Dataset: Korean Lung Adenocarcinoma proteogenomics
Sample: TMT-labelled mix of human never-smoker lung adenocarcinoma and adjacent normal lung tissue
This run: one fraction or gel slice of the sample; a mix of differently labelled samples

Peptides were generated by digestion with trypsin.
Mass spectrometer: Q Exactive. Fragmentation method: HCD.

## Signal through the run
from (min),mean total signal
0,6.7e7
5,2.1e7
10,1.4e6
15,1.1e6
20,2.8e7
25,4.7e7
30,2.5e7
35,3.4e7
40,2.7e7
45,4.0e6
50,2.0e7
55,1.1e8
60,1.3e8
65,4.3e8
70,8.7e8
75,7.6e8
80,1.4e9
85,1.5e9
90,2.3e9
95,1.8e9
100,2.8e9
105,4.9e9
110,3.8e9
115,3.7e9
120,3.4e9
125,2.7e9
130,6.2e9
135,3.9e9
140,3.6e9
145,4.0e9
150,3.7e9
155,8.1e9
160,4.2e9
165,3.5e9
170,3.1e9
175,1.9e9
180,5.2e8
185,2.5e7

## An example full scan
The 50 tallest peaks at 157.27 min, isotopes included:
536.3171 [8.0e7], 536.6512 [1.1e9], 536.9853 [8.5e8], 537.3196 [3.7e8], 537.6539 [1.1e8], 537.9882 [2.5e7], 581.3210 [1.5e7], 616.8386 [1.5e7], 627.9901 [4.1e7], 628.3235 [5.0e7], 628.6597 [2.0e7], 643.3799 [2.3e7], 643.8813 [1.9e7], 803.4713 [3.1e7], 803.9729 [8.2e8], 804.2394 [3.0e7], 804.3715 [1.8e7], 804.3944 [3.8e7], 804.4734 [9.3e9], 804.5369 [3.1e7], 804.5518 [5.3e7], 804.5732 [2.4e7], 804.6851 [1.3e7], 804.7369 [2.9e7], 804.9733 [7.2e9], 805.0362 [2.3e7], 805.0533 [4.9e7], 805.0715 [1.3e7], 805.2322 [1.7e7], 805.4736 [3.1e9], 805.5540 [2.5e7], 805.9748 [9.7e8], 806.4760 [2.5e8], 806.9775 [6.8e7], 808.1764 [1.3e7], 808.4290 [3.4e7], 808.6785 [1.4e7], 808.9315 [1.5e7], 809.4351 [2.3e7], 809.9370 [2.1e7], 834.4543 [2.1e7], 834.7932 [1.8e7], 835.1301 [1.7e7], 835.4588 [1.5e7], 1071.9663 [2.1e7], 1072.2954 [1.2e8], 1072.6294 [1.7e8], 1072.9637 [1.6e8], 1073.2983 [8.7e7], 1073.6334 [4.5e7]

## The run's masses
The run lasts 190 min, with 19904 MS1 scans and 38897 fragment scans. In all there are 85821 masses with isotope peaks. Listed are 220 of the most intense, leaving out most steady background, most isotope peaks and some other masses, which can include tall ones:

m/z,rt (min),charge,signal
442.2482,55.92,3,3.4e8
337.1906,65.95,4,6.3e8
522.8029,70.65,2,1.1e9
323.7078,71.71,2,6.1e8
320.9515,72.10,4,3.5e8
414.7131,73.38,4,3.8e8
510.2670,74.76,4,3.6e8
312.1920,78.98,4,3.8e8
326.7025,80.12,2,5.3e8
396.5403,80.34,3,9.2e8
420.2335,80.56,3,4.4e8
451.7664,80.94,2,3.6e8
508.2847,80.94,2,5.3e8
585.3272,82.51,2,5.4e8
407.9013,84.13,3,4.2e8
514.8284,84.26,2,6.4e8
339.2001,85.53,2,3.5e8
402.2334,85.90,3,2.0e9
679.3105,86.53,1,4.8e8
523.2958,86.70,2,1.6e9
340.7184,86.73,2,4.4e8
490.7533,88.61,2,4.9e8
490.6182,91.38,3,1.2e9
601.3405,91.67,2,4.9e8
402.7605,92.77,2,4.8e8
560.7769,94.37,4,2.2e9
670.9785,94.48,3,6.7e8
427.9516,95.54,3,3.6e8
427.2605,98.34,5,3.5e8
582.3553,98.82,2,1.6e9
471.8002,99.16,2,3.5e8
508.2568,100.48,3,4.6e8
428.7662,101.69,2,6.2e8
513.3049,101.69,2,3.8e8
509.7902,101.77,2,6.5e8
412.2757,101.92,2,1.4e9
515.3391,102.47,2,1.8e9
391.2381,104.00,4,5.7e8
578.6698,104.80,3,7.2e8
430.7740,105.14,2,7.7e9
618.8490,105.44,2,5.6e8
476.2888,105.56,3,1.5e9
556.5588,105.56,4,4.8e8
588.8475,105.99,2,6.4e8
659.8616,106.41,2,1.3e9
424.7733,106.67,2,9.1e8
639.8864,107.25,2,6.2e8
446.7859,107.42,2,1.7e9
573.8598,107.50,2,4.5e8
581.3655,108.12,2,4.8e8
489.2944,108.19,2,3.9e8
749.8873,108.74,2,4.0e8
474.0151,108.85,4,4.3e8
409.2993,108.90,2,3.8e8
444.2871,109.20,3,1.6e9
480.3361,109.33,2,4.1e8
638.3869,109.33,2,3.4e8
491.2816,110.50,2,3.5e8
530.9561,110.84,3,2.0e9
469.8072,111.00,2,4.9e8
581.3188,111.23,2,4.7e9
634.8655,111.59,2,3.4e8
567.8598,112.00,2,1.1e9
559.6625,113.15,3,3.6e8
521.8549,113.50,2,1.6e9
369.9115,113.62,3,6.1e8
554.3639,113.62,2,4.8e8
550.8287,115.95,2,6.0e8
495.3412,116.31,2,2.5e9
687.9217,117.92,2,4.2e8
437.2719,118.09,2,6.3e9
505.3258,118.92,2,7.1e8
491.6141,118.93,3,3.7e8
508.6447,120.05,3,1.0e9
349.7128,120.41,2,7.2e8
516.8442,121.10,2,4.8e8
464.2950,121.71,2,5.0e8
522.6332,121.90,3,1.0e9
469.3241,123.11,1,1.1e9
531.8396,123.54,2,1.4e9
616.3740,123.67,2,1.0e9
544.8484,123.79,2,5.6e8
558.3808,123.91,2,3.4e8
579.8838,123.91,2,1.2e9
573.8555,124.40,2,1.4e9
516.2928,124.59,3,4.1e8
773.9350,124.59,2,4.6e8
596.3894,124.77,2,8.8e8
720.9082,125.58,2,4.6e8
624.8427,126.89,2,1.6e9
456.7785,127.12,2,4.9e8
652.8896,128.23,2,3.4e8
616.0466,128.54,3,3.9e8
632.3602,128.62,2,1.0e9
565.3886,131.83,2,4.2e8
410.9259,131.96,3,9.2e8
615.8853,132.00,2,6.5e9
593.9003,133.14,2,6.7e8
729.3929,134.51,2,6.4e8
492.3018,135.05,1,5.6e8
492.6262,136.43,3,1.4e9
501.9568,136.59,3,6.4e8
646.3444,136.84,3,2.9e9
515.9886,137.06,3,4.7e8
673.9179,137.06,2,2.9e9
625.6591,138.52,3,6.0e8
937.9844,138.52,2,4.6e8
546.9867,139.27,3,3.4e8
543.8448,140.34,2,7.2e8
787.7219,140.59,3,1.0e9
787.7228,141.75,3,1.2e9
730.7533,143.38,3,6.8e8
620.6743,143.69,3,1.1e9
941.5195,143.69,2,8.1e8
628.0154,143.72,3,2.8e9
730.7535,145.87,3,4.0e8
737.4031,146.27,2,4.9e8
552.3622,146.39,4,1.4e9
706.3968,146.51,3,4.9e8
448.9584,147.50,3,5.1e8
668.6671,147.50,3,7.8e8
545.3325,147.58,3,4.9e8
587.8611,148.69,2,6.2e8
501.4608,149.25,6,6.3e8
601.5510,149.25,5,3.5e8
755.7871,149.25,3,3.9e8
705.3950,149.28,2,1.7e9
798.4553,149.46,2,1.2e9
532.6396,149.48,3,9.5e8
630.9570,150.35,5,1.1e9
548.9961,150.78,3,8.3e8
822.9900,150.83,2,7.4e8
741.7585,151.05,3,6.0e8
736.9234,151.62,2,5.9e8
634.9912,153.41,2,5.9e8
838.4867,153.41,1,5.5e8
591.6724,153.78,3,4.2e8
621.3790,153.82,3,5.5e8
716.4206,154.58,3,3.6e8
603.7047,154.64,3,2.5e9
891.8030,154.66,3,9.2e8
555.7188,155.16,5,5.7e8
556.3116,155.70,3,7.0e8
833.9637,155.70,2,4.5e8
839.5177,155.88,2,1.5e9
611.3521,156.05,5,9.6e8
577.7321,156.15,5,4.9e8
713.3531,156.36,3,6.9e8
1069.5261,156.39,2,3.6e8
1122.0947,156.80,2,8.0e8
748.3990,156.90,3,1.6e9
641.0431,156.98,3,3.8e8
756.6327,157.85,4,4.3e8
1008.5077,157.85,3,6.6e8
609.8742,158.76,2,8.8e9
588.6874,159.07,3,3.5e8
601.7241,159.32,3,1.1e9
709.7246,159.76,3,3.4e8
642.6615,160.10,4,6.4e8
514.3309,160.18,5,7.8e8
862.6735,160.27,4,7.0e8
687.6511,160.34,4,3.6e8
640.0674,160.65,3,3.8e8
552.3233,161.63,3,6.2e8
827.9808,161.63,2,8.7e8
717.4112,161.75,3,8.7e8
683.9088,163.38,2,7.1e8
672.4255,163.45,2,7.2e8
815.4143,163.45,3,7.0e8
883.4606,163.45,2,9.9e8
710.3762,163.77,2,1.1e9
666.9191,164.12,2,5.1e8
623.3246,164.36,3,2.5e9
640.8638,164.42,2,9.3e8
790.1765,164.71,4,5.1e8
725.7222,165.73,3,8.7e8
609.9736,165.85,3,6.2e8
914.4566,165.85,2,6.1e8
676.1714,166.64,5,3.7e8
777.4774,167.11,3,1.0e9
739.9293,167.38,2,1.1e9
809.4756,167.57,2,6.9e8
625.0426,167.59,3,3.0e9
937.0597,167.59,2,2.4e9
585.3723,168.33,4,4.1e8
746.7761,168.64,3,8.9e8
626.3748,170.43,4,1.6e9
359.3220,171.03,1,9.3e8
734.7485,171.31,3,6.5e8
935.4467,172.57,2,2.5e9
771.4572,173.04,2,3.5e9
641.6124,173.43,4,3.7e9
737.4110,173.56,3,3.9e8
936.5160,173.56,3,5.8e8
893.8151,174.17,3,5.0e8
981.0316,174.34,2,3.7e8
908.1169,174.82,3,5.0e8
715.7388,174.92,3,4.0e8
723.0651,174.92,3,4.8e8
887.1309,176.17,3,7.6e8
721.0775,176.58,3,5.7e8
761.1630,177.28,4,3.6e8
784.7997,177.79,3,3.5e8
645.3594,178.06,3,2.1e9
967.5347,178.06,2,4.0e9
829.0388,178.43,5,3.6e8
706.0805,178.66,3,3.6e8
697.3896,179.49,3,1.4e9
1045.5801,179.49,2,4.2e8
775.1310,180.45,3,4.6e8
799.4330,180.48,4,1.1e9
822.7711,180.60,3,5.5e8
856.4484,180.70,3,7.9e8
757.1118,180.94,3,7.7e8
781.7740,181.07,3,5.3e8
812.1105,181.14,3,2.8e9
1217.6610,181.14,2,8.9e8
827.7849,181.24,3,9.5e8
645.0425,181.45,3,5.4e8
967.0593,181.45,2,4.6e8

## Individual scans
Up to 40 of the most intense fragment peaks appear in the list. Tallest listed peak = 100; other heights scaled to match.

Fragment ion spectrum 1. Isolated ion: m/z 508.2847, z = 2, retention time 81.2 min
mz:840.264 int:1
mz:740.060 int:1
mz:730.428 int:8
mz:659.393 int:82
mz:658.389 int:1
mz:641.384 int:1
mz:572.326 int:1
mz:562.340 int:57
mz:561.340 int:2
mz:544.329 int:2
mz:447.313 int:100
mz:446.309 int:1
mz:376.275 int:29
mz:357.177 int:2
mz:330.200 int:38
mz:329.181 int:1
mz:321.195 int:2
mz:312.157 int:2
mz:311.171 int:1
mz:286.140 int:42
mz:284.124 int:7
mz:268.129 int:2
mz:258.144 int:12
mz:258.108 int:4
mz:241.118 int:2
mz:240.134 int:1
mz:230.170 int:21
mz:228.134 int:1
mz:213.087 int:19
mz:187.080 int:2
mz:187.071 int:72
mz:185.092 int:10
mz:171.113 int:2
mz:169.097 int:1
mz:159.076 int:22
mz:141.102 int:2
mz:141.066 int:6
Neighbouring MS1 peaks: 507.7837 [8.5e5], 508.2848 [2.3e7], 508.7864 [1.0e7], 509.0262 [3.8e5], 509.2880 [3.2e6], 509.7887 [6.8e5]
Potential peptides: {"GEVAPDAK(tmt)": "very strong"}
Peak assignments: 447.31 (y2), 659.39 (y4), 187.07 (b2), 562.34 (y3), 286.14 (b3), 330.20 (y4++), 376.28 (y1), 159.08 (a2), 230.17 (whole tag), 213.09 (internal PD), 258.14 (a3), 185.09 (internal PD-CO), 730.43 (y5), 284.12 (internal APD), 268.13 (b3-H2O), 321.20 (y4-H2O++), 141.10 (internal AP-CO), 171.11 (internal VA), 357.18 (b4), 544.33 (y3-H2O), 641.38 (y4-H2O), 329.18 (a4), 169.10 (internal AP)

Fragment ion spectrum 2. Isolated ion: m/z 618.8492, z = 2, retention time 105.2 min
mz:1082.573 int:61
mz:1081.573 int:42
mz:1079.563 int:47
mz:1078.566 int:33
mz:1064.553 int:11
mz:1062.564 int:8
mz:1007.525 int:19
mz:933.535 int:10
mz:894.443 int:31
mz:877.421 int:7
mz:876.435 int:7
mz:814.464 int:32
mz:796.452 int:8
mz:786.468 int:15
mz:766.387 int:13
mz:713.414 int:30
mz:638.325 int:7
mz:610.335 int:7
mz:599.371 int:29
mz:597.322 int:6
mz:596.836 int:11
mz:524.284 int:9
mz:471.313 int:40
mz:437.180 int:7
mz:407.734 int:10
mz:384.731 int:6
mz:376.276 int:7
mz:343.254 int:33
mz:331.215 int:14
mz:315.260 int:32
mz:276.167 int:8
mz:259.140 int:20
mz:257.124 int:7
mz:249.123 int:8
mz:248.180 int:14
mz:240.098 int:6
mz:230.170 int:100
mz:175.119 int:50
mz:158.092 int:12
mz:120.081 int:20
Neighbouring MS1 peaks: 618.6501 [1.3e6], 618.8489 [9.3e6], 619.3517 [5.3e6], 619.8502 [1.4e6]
Potential peptides: {"(tmt)-IQQNTFTR": "very strong"}
Peak assignments: 230.17 (whole tag), 175.12 (y1), 471.31 (b2), 343.25 (b1), 814.46 (b5), 315.26 (a1), 894.44 (y7), 713.41 (b4), 599.37 (b3), 259.14 (y2-NH3), 120.08 (F immonium), 786.47 (a5), 766.39 (y6), 158.09 (y1-NH3), 524.28 (y4), 276.17 (y2), 249.12 (internal TF), 796.45 (b5-H2O), 638.33 (y5), 877.42 (y7-NH3), 257.12 (internal QQ), 610.34 (precursor-NH3++), 876.44 (y7-H2O)

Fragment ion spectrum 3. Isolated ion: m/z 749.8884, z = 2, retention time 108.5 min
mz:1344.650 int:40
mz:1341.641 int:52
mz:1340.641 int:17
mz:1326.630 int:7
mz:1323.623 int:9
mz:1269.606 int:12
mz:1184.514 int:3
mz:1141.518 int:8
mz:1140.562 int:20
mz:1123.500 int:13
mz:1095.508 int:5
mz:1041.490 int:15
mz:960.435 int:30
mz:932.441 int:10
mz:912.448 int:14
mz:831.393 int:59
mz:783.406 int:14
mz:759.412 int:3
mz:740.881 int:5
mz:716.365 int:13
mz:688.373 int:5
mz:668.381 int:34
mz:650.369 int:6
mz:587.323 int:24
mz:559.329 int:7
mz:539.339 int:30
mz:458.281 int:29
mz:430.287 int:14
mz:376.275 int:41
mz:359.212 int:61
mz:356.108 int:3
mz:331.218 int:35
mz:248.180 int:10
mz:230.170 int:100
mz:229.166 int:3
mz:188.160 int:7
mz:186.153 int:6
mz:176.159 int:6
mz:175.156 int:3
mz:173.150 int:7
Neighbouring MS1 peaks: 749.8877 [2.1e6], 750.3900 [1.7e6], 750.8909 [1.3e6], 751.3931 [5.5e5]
Potential peptides: {"(tmt)-EVEEDEYK(tmt)": "very strong"}
Peak assignments: 230.17 (whole tag), 359.21 (b1), 831.39 (b5), 376.28 (y1), 331.22 (a1), 668.38 (y3), 539.34 (y2), 960.44 (b6), 458.28 (b2), 587.32 (b3), 1140.56 (y7), 1041.49 (y6), 430.29 (a2), 783.41 (y4), 912.45 (y5), 716.37 (b4), 1123.50 (b7), 932.44 (a6), 559.33 (a3), 650.37 (y3-H2O), 1095.51 (a7), 740.88 (precursor-H2O++), 688.37 (a4)

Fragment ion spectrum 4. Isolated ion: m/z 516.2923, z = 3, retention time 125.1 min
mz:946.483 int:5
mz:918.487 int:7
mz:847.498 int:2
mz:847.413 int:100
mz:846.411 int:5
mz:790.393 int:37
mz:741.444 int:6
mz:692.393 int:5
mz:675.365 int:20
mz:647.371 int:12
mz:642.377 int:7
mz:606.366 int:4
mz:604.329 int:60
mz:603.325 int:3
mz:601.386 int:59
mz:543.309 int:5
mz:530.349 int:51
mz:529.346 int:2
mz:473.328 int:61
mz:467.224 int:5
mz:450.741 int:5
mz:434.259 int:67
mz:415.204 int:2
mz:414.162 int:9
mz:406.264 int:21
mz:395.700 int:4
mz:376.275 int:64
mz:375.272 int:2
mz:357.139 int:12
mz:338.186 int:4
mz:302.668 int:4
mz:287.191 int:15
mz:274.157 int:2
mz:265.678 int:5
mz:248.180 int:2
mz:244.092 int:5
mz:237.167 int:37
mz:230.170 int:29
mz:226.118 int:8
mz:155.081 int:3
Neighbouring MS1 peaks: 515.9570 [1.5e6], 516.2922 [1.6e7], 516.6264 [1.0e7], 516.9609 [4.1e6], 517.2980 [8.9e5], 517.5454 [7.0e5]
Potential peptides: {"(tmt)-GFP(ox)GADGVAGPK(tmt)": "moderate"}
Peak assignments: 847.41 (b7), 434.26 (b2), 376.28 (y1), 473.33 (y2), 604.33 (b4), 601.39 (y4), 530.35 (y3), 237.17 (y2++), 790.39 (b6), 230.17 (whole tag), 406.26 (a2), 675.37 (b5), 287.19 (b1), 357.14 (internal P(ox)GAD), 647.37 (a5), 414.16 (internal P(ox)GADG), 226.12 (internal AGP), 918.49 (a8), 265.68 (y3++), 946.48 (b8), 244.09 (internal GAD), 155.08 (internal GP)

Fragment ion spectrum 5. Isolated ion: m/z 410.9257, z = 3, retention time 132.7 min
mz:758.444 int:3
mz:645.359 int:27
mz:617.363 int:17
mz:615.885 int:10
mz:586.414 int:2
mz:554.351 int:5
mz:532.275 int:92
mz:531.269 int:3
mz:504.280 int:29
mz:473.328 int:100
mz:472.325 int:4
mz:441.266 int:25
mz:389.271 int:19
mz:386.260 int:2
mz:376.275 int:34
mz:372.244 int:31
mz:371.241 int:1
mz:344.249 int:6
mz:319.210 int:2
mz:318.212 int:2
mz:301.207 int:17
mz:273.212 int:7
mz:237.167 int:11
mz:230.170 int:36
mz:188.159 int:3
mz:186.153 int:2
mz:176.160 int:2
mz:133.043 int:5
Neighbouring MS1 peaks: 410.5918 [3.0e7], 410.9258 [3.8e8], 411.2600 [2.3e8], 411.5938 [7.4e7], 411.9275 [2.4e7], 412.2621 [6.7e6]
Potential peptides: {"(tmt)-AAC(cam)LLPK(tmt)": "very strong"}
Peak assignments: 473.33 (y2), 532.28 (b3), 230.17 (whole tag), 376.28 (y1), 372.24 (b2), 504.28 (a3), 645.36 (b4), 617.36 (a4), 301.21 (b1), 237.17 (y2++), 615.89 (precursor++), 273.21 (a1), 344.25 (a2), 133.04 (C(cam) immonium), 758.44 (b5), 586.41 (y3)

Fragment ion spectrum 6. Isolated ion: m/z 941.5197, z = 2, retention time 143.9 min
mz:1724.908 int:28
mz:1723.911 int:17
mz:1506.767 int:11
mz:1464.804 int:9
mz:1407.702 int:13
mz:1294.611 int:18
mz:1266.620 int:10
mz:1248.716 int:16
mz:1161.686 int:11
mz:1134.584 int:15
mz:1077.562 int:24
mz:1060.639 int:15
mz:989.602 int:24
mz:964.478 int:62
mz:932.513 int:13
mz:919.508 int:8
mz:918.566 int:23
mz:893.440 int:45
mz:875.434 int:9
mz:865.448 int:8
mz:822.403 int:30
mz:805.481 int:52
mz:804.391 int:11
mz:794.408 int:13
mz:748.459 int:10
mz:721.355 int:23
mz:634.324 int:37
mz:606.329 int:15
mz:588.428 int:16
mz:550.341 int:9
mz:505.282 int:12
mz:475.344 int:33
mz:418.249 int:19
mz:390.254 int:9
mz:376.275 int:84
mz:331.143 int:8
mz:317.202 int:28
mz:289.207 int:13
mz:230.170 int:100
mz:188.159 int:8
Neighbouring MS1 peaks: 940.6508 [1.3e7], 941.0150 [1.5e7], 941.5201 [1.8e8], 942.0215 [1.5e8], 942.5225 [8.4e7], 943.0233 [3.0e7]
Potential peptides: {"(tmt)-STSESTAALGC(cam)LVK(tmt)": "very strong"}
Peak assignments: 230.17 (whole tag), 376.28 (y1), 964.48 (b8), 805.48 (y5), 893.44 (b7), 634.32 (b4), 475.34 (y2), 822.40 (b6), 317.20 (b1), 1077.56 (b9), 989.60 (y7), 721.36 (b5), 918.57 (y6), 418.25 (b2), 1294.61 (b11), 1248.72 (y10), 588.43 (y3), 606.33 (a4), 1134.58 (b10), 1060.64 (y8), 1407.70 (b12), 289.21 (a1), 794.41 (a6), 932.51 (precursor-H2O++), 505.28 (b3), 1506.77 (b13), 804.39 (b6-H2O), 1161.69 (y9), 748.46 (y4), 1266.62 (a11), 1464.80 (y12), 875.43 (b7-H2O), 390.25 (a2), 331.14 (internal LGC(cam)), 865.45 (a7)

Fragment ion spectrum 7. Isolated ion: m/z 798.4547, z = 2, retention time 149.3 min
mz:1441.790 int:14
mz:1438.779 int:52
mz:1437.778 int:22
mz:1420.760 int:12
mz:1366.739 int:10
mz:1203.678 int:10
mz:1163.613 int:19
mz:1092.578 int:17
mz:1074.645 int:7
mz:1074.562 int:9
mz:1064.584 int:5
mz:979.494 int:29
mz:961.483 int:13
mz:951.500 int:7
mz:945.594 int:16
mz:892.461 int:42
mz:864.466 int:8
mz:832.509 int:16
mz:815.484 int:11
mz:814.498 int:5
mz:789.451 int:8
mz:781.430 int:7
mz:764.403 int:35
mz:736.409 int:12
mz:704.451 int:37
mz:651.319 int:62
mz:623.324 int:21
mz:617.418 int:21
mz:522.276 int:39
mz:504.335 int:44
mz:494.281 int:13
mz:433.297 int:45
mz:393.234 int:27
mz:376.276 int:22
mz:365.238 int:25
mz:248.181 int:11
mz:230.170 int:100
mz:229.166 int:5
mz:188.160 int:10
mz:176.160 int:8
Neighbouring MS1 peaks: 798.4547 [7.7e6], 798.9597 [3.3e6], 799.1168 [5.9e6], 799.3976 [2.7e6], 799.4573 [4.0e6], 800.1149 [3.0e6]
Potential peptides: {"(tmt)-YEELQSLAGK(tmt)": "very strong"}
Peak assignments: 230.17 (whole tag), 651.32 (b3), 433.30 (y2), 504.34 (y3), 892.46 (b5), 522.28 (b2), 704.45 (y5), 764.40 (b4), 979.49 (b6), 393.23 (b1), 365.24 (a1), 376.28 (y1), 617.42 (y4), 623.32 (a3), 1163.61 (b8), 1092.58 (b7), 945.59 (y7), 832.51 (y6), 494.28 (a2), 961.48 (b6-H2O), 736.41 (a4), 815.48 (y6-NH3), 1203.68 (y9), 1074.56 (b7-H2O), 864.47 (a5), 789.45 (precursor-H2O++), 951.50 (a6), 1074.65 (y8), 814.50 (y6-H2O), 1064.58 (a7)

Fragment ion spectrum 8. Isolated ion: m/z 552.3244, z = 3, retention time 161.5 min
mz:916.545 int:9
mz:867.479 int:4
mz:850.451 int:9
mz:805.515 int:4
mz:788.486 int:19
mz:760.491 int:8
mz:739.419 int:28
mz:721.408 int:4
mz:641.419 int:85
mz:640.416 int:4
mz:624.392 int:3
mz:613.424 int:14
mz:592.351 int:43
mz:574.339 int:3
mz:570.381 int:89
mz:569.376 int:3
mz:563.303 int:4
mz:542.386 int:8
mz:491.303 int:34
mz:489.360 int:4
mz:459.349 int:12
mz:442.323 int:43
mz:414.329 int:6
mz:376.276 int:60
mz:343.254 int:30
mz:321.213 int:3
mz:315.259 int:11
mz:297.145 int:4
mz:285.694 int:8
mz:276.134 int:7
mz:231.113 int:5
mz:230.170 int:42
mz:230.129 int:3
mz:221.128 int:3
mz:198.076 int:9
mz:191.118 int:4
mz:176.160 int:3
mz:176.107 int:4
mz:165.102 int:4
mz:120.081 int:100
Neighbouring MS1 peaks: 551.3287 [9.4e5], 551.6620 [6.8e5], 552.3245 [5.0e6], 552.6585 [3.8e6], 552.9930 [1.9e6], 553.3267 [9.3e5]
Potential peptides: {"(tmt)-LVQAFQFTDK(tmt)": "very strong"}
Peak assignments: 120.08 (F immonium), 570.38 (b3), 641.42 (b4), 376.28 (y1), 592.35 (y3), 442.32 (b2), 230.17 (whole tag), 491.30 (y2), 343.25 (b1), 739.42 (y4), 788.49 (b5), 613.42 (a4), 315.26 (a1), 916.55 (b6), 850.45 (y5-NH3), 760.49 (a5), 542.39 (a3), 276.13 (internal FQ), 414.33 (a2), 721.41 (y4-H2O), 867.48 (y5), 624.39 (b4-NH3), 574.34 (y3-H2O)

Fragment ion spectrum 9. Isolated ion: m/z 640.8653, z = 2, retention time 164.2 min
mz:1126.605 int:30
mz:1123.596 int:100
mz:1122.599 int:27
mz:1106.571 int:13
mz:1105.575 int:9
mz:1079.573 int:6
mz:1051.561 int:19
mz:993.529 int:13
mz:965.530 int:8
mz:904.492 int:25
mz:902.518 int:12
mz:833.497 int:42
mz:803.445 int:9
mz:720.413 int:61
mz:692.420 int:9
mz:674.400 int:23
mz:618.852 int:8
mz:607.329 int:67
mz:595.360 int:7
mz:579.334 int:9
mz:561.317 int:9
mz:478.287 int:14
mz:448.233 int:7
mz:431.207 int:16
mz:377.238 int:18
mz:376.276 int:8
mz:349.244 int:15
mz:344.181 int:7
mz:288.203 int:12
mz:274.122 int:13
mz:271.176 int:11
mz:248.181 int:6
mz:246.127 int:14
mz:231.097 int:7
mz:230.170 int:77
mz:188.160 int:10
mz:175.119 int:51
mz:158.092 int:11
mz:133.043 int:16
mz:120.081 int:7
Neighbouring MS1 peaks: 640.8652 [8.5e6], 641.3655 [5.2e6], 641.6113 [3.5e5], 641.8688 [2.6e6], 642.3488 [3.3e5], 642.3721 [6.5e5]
Potential peptides: {"(tmt)-FTEILC(cam)LR": "very strong"}
Peak assignments: 230.17 (whole tag), 607.33 (b3), 720.41 (b4), 175.12 (y1), 833.50 (b5), 904.49 (y7), 674.40 (y5), 377.24 (b1), 431.21 (y3-NH3), 133.04 (C(cam) immonium), 349.24 (a1), 246.13 (internal LC(cam)-CO), 478.29 (b2), 274.12 (internal LC(cam)), 993.53 (b6), 288.20 (y2), 271.18 (y2-NH3), 158.09 (y1-NH3), 803.45 (y6), 692.42 (a4), 561.32 (y4), 579.33 (a3), 965.53 (a6), 120.08 (F immonium), 231.10 (internal TE), 344.18 (internal TEI), 448.23 (y3)

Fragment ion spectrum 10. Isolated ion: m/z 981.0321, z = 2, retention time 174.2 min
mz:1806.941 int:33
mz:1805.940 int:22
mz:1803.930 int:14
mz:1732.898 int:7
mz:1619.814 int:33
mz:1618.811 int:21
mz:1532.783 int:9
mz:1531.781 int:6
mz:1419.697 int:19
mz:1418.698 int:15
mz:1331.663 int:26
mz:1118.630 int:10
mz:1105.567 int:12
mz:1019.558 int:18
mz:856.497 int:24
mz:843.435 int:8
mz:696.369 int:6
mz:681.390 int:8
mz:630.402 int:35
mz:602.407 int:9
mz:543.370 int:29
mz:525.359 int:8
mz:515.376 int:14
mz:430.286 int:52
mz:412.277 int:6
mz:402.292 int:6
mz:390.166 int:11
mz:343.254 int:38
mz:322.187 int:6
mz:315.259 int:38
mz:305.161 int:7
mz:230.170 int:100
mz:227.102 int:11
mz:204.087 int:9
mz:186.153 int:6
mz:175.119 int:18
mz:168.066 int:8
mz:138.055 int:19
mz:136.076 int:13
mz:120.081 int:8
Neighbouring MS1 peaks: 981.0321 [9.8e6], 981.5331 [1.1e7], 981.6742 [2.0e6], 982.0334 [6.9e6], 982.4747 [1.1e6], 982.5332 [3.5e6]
Potential peptides: {"(tmt)-ISLSPEYVFSVSTFR": "very strong"}
Peak assignments: 230.17 (whole tag), 430.29 (b2), 315.26 (a1), 343.25 (b1), 630.40 (b4), 1619.81 (y14 isotope), 543.37 (b3), 1331.66 (y11), 856.50 (b6), 1618.81 (y14), 1419.70 (y12 isotope), 1019.56 (b7), 175.12 (y1), 1418.70 (y12), 515.38 (a3), 136.08 (Y immonium), 1105.57 (y9), 227.10 (internal PE), 390.17 (internal PEY), 1118.63 (b8), 602.41 (a4), 1532.78 (y13 isotope), 843.44 (y7), 525.36 (b3-H2O), 120.08 (F immonium), 305.16 (y2-NH3), 322.19 (y2), 412.28 (b2-H2O), 1531.78 (y13), 402.29 (a2), 696.37 (y6)

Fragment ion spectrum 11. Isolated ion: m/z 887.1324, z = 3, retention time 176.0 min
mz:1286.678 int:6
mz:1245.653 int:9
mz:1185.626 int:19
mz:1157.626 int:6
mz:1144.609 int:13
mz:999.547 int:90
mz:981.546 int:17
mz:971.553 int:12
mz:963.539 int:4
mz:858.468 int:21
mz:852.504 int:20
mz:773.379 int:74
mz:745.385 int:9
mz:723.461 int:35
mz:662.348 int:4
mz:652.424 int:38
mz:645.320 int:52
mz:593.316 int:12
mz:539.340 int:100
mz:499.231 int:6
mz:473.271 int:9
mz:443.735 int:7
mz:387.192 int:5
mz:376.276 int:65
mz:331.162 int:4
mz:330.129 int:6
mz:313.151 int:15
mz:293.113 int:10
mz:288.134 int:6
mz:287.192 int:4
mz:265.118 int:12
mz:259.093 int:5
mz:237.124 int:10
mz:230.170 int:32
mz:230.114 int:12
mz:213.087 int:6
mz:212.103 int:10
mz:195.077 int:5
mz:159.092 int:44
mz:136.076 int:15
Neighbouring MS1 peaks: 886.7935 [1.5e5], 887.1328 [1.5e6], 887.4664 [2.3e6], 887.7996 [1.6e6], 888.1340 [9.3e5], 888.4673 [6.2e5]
Potential peptides: {"(tmt)-GWGDQLIWTQTYEEALYK(tmt)": "very strong"}
Peak assignments: 539.34 (y2), 999.55 (b7), 773.38 (b5), 376.28 (y1), 645.32 (b4), 159.09 (W immonium), 652.42 (y3), 723.46 (y4), 230.17 (whole tag), 852.50 (y5), 1185.63 (b8), 981.55 (y6), 313.15 (internal TQT-H2O), 136.08 (Y immonium), 1144.61 (y7), 265.12 (internal TY), 971.55 (a7), 230.11 (internal TQ), 237.12 (internal TY-CO), 212.10 (internal TQ-H2O), 293.11 (internal YE), 745.39 (a5), 473.27 (b2), 1245.65 (y8), 288.13 (internal WT), 1157.63 (a8), 1286.68 (b9), 330.13 (internal EEA), 259.09 (internal EE), 287.19 (b1), 331.16 (internal TQT), 963.54 (y6-H2O)

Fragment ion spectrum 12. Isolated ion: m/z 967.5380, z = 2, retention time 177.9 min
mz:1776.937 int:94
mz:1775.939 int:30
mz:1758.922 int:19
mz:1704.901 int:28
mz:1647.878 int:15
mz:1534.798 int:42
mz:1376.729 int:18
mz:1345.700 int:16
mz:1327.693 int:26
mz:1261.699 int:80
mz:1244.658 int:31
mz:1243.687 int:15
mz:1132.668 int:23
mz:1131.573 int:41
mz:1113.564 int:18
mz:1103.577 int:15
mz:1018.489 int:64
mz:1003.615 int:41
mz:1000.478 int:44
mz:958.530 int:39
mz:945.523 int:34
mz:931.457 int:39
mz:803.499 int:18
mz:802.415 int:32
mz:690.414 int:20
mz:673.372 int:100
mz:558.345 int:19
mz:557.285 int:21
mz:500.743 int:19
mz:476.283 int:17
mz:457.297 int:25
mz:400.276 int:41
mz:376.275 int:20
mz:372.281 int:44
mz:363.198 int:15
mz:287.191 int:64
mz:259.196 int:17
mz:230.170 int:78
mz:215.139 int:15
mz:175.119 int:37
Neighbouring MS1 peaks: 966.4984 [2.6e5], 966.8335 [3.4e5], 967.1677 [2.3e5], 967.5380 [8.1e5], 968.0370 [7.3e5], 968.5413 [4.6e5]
Potential peptides: {"(tmt)-GLGTDEESILTLLTSR": "very strong"}
Peak assignments: 673.37 (b5), 1261.70 (y11), 230.17 (whole tag), 287.19 (b1), 1018.49 (b8), 372.28 (a2), 1000.48 (b8-H2O), 1534.80 (y14), 1003.62 (y9), 1131.57 (b9), 400.28 (b2), 931.46 (b7), 958.53 (precursor-H2O++), 175.12 (y1), 802.42 (b6), 1244.66 (b10), 1327.69 (b11-H2O), 457.30 (b3), 690.41 (y6), 558.35 (b4), 1376.73 (y12), 803.50 (y7), 1113.56 (b9-H2O), 259.20 (a1), 476.28 (y4), 1345.70 (b11), 1647.88 (y15), 1103.58 (a9), 215.14 (internal LT), 363.20 (y3), 1243.69 (y11-H2O)

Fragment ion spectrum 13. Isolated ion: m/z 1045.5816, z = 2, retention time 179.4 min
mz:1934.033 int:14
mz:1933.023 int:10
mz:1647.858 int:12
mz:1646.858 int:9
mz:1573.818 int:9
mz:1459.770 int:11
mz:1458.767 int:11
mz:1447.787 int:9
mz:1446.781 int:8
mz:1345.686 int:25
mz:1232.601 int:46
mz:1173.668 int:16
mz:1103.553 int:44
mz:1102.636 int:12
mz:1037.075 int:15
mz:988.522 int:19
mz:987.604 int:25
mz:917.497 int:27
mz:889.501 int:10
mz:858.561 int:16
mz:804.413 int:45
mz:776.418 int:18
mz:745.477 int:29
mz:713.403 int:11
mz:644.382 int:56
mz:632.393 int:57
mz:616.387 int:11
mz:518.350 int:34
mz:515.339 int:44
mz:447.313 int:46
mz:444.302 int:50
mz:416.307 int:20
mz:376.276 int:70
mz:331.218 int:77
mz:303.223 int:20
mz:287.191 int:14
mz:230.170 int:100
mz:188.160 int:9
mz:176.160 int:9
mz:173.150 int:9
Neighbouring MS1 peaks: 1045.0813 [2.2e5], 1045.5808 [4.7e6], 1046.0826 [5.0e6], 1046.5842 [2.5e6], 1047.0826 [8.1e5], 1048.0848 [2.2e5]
Potential peptides: {"(tmt)-TIAEC(cam)LADELINAAK(tmt)": "very strong"}
Peak assignments: 230.17 (whole tag), 331.22 (b1), 376.28 (y1), 632.39 (y4), 644.38 (b4), 444.30 (b2), 447.31 (y2), 1232.60 (b9), 804.41 (b5), 515.34 (b3), 1103.55 (b8), 518.35 (y3), 745.48 (y5), 917.50 (b6), 987.60 (y7), 1345.69 (b10), 303.22 (a1), 416.31 (a2), 776.42 (a5), 1173.67 (y9), 858.56 (y6), 1037.08 (precursor-NH3++), 1102.64 (y8), 1647.86 (y13 isotope), 1459.77 (b11 isotope), 616.39 (a4), 1458.77 (b11), 889.50 (a6), 1646.86 (y13), 1447.79 (y11 isotope), 1446.78 (y11)

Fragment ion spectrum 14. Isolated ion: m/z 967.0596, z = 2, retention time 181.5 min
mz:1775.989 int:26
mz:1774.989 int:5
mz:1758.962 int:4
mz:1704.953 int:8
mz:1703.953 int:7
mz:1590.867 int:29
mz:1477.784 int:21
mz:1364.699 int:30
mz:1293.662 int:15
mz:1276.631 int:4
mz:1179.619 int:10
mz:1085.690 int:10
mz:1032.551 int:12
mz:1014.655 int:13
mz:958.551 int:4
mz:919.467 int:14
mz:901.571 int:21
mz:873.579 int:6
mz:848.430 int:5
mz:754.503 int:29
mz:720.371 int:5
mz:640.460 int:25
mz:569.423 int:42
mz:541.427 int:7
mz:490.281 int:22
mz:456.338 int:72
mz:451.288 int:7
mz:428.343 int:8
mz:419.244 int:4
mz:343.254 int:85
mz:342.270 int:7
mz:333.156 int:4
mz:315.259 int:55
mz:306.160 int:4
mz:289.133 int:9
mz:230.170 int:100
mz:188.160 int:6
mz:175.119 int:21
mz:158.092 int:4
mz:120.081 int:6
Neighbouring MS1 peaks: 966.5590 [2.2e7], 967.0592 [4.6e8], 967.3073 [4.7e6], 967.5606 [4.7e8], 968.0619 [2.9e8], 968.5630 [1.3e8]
Potential peptides: {"(tmt)-ILLANFLAQTEALMR": "very strong"}
Peak assignments: 230.17 (whole tag), 343.25 (b1), 456.34 (b2), 315.26 (a1), 569.42 (b3), 1364.70 (y12), 754.50 (b5), 1590.87 (y14), 640.46 (b4), 490.28 (y4), 1477.78 (y13), 901.57 (b6), 175.12 (y1), 1293.66 (y11), 919.47 (y8), 1014.66 (b7), 1032.55 (y9), 1085.69 (b8), 1179.62 (y10), 289.13 (y2-NH3), 428.34 (a2), 541.43 (a3), 120.08 (F immonium), 873.58 (a6), 848.43 (y7), 720.37 (y6), 306.16 (y2), 419.24 (y3), 333.16 (internal ANF), 158.09 (y1-NH3), 1276.63 (y11-NH3), 958.55 (precursor-NH3++)

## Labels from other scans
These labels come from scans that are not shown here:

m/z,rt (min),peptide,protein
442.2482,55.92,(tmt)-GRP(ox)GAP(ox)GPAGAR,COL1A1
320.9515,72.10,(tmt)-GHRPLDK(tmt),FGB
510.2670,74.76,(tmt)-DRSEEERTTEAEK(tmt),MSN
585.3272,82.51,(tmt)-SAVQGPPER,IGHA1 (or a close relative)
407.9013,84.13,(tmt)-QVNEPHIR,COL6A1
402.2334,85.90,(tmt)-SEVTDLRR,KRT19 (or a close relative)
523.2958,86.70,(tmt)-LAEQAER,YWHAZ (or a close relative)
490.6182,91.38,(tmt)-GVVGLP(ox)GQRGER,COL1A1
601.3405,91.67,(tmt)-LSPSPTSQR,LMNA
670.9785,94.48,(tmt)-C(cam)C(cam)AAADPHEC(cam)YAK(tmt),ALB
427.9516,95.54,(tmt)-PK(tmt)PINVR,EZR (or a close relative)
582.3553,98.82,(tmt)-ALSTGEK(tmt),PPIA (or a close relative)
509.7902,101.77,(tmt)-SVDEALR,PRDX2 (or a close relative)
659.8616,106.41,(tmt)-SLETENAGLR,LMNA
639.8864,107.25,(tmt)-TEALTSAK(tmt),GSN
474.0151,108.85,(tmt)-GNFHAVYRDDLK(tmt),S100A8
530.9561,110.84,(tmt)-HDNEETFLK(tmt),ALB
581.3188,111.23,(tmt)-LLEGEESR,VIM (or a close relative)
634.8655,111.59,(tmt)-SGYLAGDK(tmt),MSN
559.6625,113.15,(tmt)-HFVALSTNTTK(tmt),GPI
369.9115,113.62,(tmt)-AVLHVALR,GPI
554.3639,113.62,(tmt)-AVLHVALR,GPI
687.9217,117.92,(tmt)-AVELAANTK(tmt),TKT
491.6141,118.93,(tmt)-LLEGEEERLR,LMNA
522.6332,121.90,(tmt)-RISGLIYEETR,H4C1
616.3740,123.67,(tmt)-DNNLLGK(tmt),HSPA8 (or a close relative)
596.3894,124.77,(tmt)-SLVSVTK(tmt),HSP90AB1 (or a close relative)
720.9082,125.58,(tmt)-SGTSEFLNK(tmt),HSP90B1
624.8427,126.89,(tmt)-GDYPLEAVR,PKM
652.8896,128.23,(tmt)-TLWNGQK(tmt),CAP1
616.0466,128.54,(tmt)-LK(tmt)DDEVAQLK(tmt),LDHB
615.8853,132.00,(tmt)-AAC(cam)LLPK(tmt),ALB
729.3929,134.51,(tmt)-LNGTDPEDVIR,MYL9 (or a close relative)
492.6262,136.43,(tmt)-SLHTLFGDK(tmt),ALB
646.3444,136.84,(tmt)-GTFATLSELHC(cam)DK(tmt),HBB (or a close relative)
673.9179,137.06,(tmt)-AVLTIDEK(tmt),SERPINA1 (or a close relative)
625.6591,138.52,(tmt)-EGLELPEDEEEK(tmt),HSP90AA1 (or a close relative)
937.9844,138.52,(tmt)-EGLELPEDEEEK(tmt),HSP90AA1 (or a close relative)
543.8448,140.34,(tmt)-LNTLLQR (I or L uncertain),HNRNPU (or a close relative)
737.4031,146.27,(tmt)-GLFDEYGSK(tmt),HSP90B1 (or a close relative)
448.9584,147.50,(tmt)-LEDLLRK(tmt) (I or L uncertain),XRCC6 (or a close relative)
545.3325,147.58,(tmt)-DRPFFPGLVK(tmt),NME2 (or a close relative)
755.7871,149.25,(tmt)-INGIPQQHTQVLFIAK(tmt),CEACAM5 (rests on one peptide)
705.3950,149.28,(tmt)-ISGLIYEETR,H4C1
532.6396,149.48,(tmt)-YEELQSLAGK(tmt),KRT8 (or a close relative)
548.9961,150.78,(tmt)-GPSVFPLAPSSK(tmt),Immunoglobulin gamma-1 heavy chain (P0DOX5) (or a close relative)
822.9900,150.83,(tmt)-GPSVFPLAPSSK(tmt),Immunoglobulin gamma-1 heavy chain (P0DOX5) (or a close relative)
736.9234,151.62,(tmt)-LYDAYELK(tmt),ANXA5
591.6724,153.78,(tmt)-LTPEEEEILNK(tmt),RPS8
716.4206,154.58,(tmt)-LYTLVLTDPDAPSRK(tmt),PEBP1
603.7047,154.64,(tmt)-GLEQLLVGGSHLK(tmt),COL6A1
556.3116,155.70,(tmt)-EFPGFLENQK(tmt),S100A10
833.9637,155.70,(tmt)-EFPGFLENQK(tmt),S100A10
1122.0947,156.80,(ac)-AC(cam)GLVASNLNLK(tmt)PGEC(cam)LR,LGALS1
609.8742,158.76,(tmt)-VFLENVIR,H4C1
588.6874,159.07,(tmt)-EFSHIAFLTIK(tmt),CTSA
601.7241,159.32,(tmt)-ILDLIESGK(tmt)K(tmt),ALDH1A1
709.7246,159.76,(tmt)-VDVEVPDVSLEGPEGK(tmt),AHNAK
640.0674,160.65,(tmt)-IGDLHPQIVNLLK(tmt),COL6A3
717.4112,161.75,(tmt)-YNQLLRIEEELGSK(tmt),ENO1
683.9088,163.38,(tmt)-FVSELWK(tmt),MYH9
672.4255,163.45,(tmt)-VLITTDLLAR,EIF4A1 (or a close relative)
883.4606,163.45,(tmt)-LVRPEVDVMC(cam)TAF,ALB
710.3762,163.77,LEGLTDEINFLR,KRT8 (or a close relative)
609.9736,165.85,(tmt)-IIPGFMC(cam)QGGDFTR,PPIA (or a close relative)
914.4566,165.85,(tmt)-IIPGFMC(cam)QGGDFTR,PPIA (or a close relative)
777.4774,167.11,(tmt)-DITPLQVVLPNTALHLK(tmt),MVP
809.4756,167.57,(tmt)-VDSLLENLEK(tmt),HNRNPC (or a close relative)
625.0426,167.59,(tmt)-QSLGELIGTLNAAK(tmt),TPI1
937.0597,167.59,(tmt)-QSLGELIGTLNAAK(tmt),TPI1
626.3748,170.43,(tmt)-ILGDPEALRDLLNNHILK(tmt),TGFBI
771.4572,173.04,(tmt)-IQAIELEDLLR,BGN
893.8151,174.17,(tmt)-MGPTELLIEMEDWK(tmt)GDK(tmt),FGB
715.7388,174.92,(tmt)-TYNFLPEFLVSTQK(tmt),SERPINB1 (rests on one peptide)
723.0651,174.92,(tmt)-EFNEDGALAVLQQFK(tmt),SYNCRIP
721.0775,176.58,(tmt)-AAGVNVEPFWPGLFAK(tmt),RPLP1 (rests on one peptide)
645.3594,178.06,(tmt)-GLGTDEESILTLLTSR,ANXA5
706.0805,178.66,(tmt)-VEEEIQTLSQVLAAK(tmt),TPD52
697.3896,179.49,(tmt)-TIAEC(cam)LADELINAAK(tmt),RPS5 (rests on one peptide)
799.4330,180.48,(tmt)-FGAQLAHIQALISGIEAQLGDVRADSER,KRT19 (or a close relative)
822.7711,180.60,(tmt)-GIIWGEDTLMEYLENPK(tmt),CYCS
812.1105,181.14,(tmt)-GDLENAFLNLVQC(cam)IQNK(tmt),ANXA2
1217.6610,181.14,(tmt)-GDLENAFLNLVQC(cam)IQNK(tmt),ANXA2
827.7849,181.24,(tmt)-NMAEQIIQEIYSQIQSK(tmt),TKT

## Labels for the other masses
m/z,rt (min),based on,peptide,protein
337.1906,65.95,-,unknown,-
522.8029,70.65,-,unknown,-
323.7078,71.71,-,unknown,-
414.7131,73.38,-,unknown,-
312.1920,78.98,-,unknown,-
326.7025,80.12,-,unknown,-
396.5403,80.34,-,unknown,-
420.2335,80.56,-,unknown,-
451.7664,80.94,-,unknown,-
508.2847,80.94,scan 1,GEVAPDAK(tmt),LGALS1
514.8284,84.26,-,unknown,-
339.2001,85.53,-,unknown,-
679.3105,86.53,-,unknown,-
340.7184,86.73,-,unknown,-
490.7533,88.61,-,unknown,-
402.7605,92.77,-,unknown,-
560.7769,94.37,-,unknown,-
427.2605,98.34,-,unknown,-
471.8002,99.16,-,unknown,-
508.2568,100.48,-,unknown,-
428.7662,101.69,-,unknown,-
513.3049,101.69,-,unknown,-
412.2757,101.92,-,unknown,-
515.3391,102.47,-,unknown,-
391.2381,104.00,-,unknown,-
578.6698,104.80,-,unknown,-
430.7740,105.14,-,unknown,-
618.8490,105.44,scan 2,(tmt)-IQQNTFTR,FLNA (or a close relative)
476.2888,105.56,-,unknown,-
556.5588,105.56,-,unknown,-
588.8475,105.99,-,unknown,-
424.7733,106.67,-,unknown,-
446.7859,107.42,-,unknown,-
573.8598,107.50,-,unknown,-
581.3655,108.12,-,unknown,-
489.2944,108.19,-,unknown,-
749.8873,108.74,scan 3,(tmt)-EVEEDEYK(tmt),HSP90B1
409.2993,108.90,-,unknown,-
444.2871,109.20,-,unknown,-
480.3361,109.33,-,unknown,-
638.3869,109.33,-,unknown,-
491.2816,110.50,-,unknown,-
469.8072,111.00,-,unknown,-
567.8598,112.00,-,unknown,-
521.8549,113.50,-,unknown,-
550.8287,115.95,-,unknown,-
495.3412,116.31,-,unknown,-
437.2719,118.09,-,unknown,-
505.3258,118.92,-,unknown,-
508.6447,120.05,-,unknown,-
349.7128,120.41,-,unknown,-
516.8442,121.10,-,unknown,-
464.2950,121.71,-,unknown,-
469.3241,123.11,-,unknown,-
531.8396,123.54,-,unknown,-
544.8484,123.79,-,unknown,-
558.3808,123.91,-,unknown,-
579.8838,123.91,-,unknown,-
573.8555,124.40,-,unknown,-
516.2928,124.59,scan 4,(tmt)-GFP(ox)GADGVAGPK(tmt) (uncertain),"COL1A1, if the peptide is right"
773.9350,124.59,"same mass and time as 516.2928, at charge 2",(tmt)-GFP(ox)GADGVAGPK(tmt) (uncertain),"COL1A1, if the peptide is right"
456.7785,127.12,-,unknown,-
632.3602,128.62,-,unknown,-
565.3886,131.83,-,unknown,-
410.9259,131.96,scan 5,(tmt)-AAC(cam)LLPK(tmt),ALB
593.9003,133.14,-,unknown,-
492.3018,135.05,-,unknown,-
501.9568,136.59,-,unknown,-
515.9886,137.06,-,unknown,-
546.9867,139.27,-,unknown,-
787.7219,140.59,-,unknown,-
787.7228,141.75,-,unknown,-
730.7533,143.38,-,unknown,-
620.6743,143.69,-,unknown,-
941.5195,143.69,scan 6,(tmt)-STSESTAALGC(cam)LVK(tmt),IGHG2 (or a close relative)
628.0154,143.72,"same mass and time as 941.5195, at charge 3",(tmt)-STSESTAALGC(cam)LVK(tmt),IGHG2 (or a close relative)
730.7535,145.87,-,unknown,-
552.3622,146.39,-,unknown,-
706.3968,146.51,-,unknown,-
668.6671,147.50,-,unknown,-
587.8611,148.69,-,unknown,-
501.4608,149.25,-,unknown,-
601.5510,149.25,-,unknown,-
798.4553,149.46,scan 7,(tmt)-YEELQSLAGK(tmt),KRT8 (or a close relative)
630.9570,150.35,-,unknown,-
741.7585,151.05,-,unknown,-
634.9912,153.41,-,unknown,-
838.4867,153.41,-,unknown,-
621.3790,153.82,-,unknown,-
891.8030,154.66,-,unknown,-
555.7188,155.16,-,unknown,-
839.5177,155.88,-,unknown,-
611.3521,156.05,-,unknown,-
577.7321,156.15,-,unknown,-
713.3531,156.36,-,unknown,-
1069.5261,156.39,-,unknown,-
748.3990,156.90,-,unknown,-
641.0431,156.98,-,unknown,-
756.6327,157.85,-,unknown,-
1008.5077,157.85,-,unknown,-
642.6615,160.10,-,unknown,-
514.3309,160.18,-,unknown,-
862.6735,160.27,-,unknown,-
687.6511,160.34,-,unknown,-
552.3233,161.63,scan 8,(tmt)-LVQAFQFTDK(tmt),PRDX1
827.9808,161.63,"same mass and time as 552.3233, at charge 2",(tmt)-LVQAFQFTDK(tmt),PRDX1
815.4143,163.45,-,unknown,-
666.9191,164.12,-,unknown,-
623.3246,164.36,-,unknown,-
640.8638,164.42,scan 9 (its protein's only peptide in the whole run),(tmt)-FTEILC(cam)LR,ANXA3 (rests on one peptide)
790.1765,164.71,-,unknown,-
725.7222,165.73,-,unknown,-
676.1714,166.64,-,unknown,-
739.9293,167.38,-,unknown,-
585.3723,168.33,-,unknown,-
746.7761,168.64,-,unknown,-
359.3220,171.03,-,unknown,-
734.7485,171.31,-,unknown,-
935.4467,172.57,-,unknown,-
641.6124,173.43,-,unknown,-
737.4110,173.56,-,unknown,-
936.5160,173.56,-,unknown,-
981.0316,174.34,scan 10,(tmt)-ISLSPEYVFSVSTFR,COL6A3
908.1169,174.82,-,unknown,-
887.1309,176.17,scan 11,(tmt)-GWGDQLIWTQTYEEALYK(tmt),AGR2
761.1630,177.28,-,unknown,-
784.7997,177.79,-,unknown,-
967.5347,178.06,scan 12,(tmt)-GLGTDEESILTLLTSR,ANXA5
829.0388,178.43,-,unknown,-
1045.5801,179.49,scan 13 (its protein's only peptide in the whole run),(tmt)-TIAEC(cam)LADELINAAK(tmt),RPS5 (rests on one peptide)
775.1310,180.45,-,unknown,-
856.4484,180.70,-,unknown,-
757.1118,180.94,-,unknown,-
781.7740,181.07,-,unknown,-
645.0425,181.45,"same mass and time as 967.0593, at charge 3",(tmt)-ILLANFLAQTEALMR,GPI
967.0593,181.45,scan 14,(tmt)-ILLANFLAQTEALMR,GPI

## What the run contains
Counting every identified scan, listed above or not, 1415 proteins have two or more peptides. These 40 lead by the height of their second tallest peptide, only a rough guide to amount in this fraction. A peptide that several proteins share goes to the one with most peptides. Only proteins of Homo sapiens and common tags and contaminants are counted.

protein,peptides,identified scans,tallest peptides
"Albumin (ALB, P02768)",60,124,8.5e9 6.5e9 2.0e9
"Histone H4 (H4C1, P62805)",9,21,8.8e9 1.7e9 1.0e9
"Keratin, type II cytoskeletal 8 (KRT8, P05787)",15,27,2.3e9 1.2e9 1.1e9
"Keratin, type I cytoskeletal 19 (KRT19, P08727)",20,29,2.0e9 1.1e9 1.5e8
"Actin, cytoplasmic 2 (ACTG1, P63261) (or a close relative)",31,58,1.9e9 9.5e8 2.0e8
"Peptidyl-prolyl cis-trans isomerase A (PPIA, P62937)",8,27,1.6e9 6.2e8 2.0e8
"Annexin A5 (ANXA5, P08758)",9,20,4.0e9 5.9e8 8.1e7
"Galectin-1 (LGALS1, P09382)",6,9,1.3e9 5.3e8 5.1e7
"Prelamin-A/C (LMNA, P02545)",12,19,1.3e9 4.9e8 3.7e8
"Collagen alpha-1(I) chain (COL1A1, P02452)",18,30,1.2e9 4.6e8 3.4e8
"Endoplasmin (HSP90B1, P14625)",12,18,4.9e8 4.6e8 4.0e8
"Pyruvate kinase PKM (PKM, P14618)",10,17,1.6e9 4.6e8 2.2e8
"Glucose-6-phosphate isomerase (GPI, P06744)",7,14,6.1e8 4.6e8 3.6e8
"Filamin-A (FLNA, P21333)",24,29,5.6e8 4.2e8 1.7e8
"Collagen alpha-1(VI) chain (COL6A1, P12109)",7,12,2.5e9 4.2e8 2.3e8
"Transketolase (TKT, P29401)",6,11,9.5e8 4.2e8 3.4e8
"Collagen alpha-3(VI) chain (COL6A3, P12111)",28,37,8.6e8 3.8e8 3.7e8
"Moesin (MSN, P26038)",12,21,7.8e8 3.6e8 3.4e8
"Fibrinogen beta chain (FGB, P02675)",6,19,5.0e8 3.5e8 1.7e8
"Annexin A2 (ANXA2, P07355)",12,18,2.8e9 3.3e8 4.2e7
"Nucleoside diphosphate kinase B (NME2, P22392) (or a close relative)",4,9,4.9e8 3.0e8 3.1e7
"Complement C3 (C3, P01024)",17,26,3.2e8 2.9e8 2.4e8
"Glyceraldehyde-3-phosphate dehydrogenase (GAPDH, P04406)",16,26,4.5e8 2.8e8 9.0e7
"Myosin light polypeptide 6 (MYL6, P60660)",6,10,2.8e8 2.8e8 4.8e7
"Plectin (PLEC, Q15149)",50,65,8.4e8 2.6e8 2.5e8
"Ezrin (EZR, P15311)",8,17,3.6e8 2.4e8 4.3e7
"Vimentin (VIM, P08670)",35,52,4.7e9 2.2e8 2.2e8
"Spectrin beta chain, non-erythrocytic 1 (SPTBN1, Q01082)",8,9,2.9e8 2.2e8 2.2e7
"Endoplasmic reticulum chaperone BiP (HSPA5, P11021)",11,21,2.9e8 2.1e8 1.8e8
"Tubulin beta chain (TUBB, P07437) (or a close relative)",14,17,2.7e8 2.1e8 5.5e7
"Neuroblast differentiation-associated protein AHNAK (AHNAK, Q09666)",34,47,3.4e8 2.0e8 1.4e8
"Myosin-9 (MYH9, P35579)",28,39,7.1e8 2.0e8 1.2e8
"Alpha-1-antitrypsin (SERPINA1, P01009)",13,22,2.9e9 2.0e8 1.7e8
"Clathrin heavy chain 1 (CLTC, Q00610)",16,21,2.4e8 2.0e8 6.0e7
"Protein disulfide-isomerase (P4HB, P07237)",9,13,3.2e8 2.0e8 4.3e7
"Hemoglobin subunit beta (HBB, P68871)",15,32,2.9e9 1.8e8 1.6e8
"Filamin-B (FLNB, O75369)",12,22,2.3e8 1.8e8 8.7e7
"Collagen alpha-1(III) chain (COL3A1, P02461)",9,21,2.0e8 1.8e8 1.3e8
"Cytoskeleton-associated protein 4 (CKAP4, Q07065)",5,10,1.9e8 1.8e8 4.1e7
"Peroxiredoxin-1 (PRDX1, Q06830)",5,8,6.2e8 1.8e8 4.5e7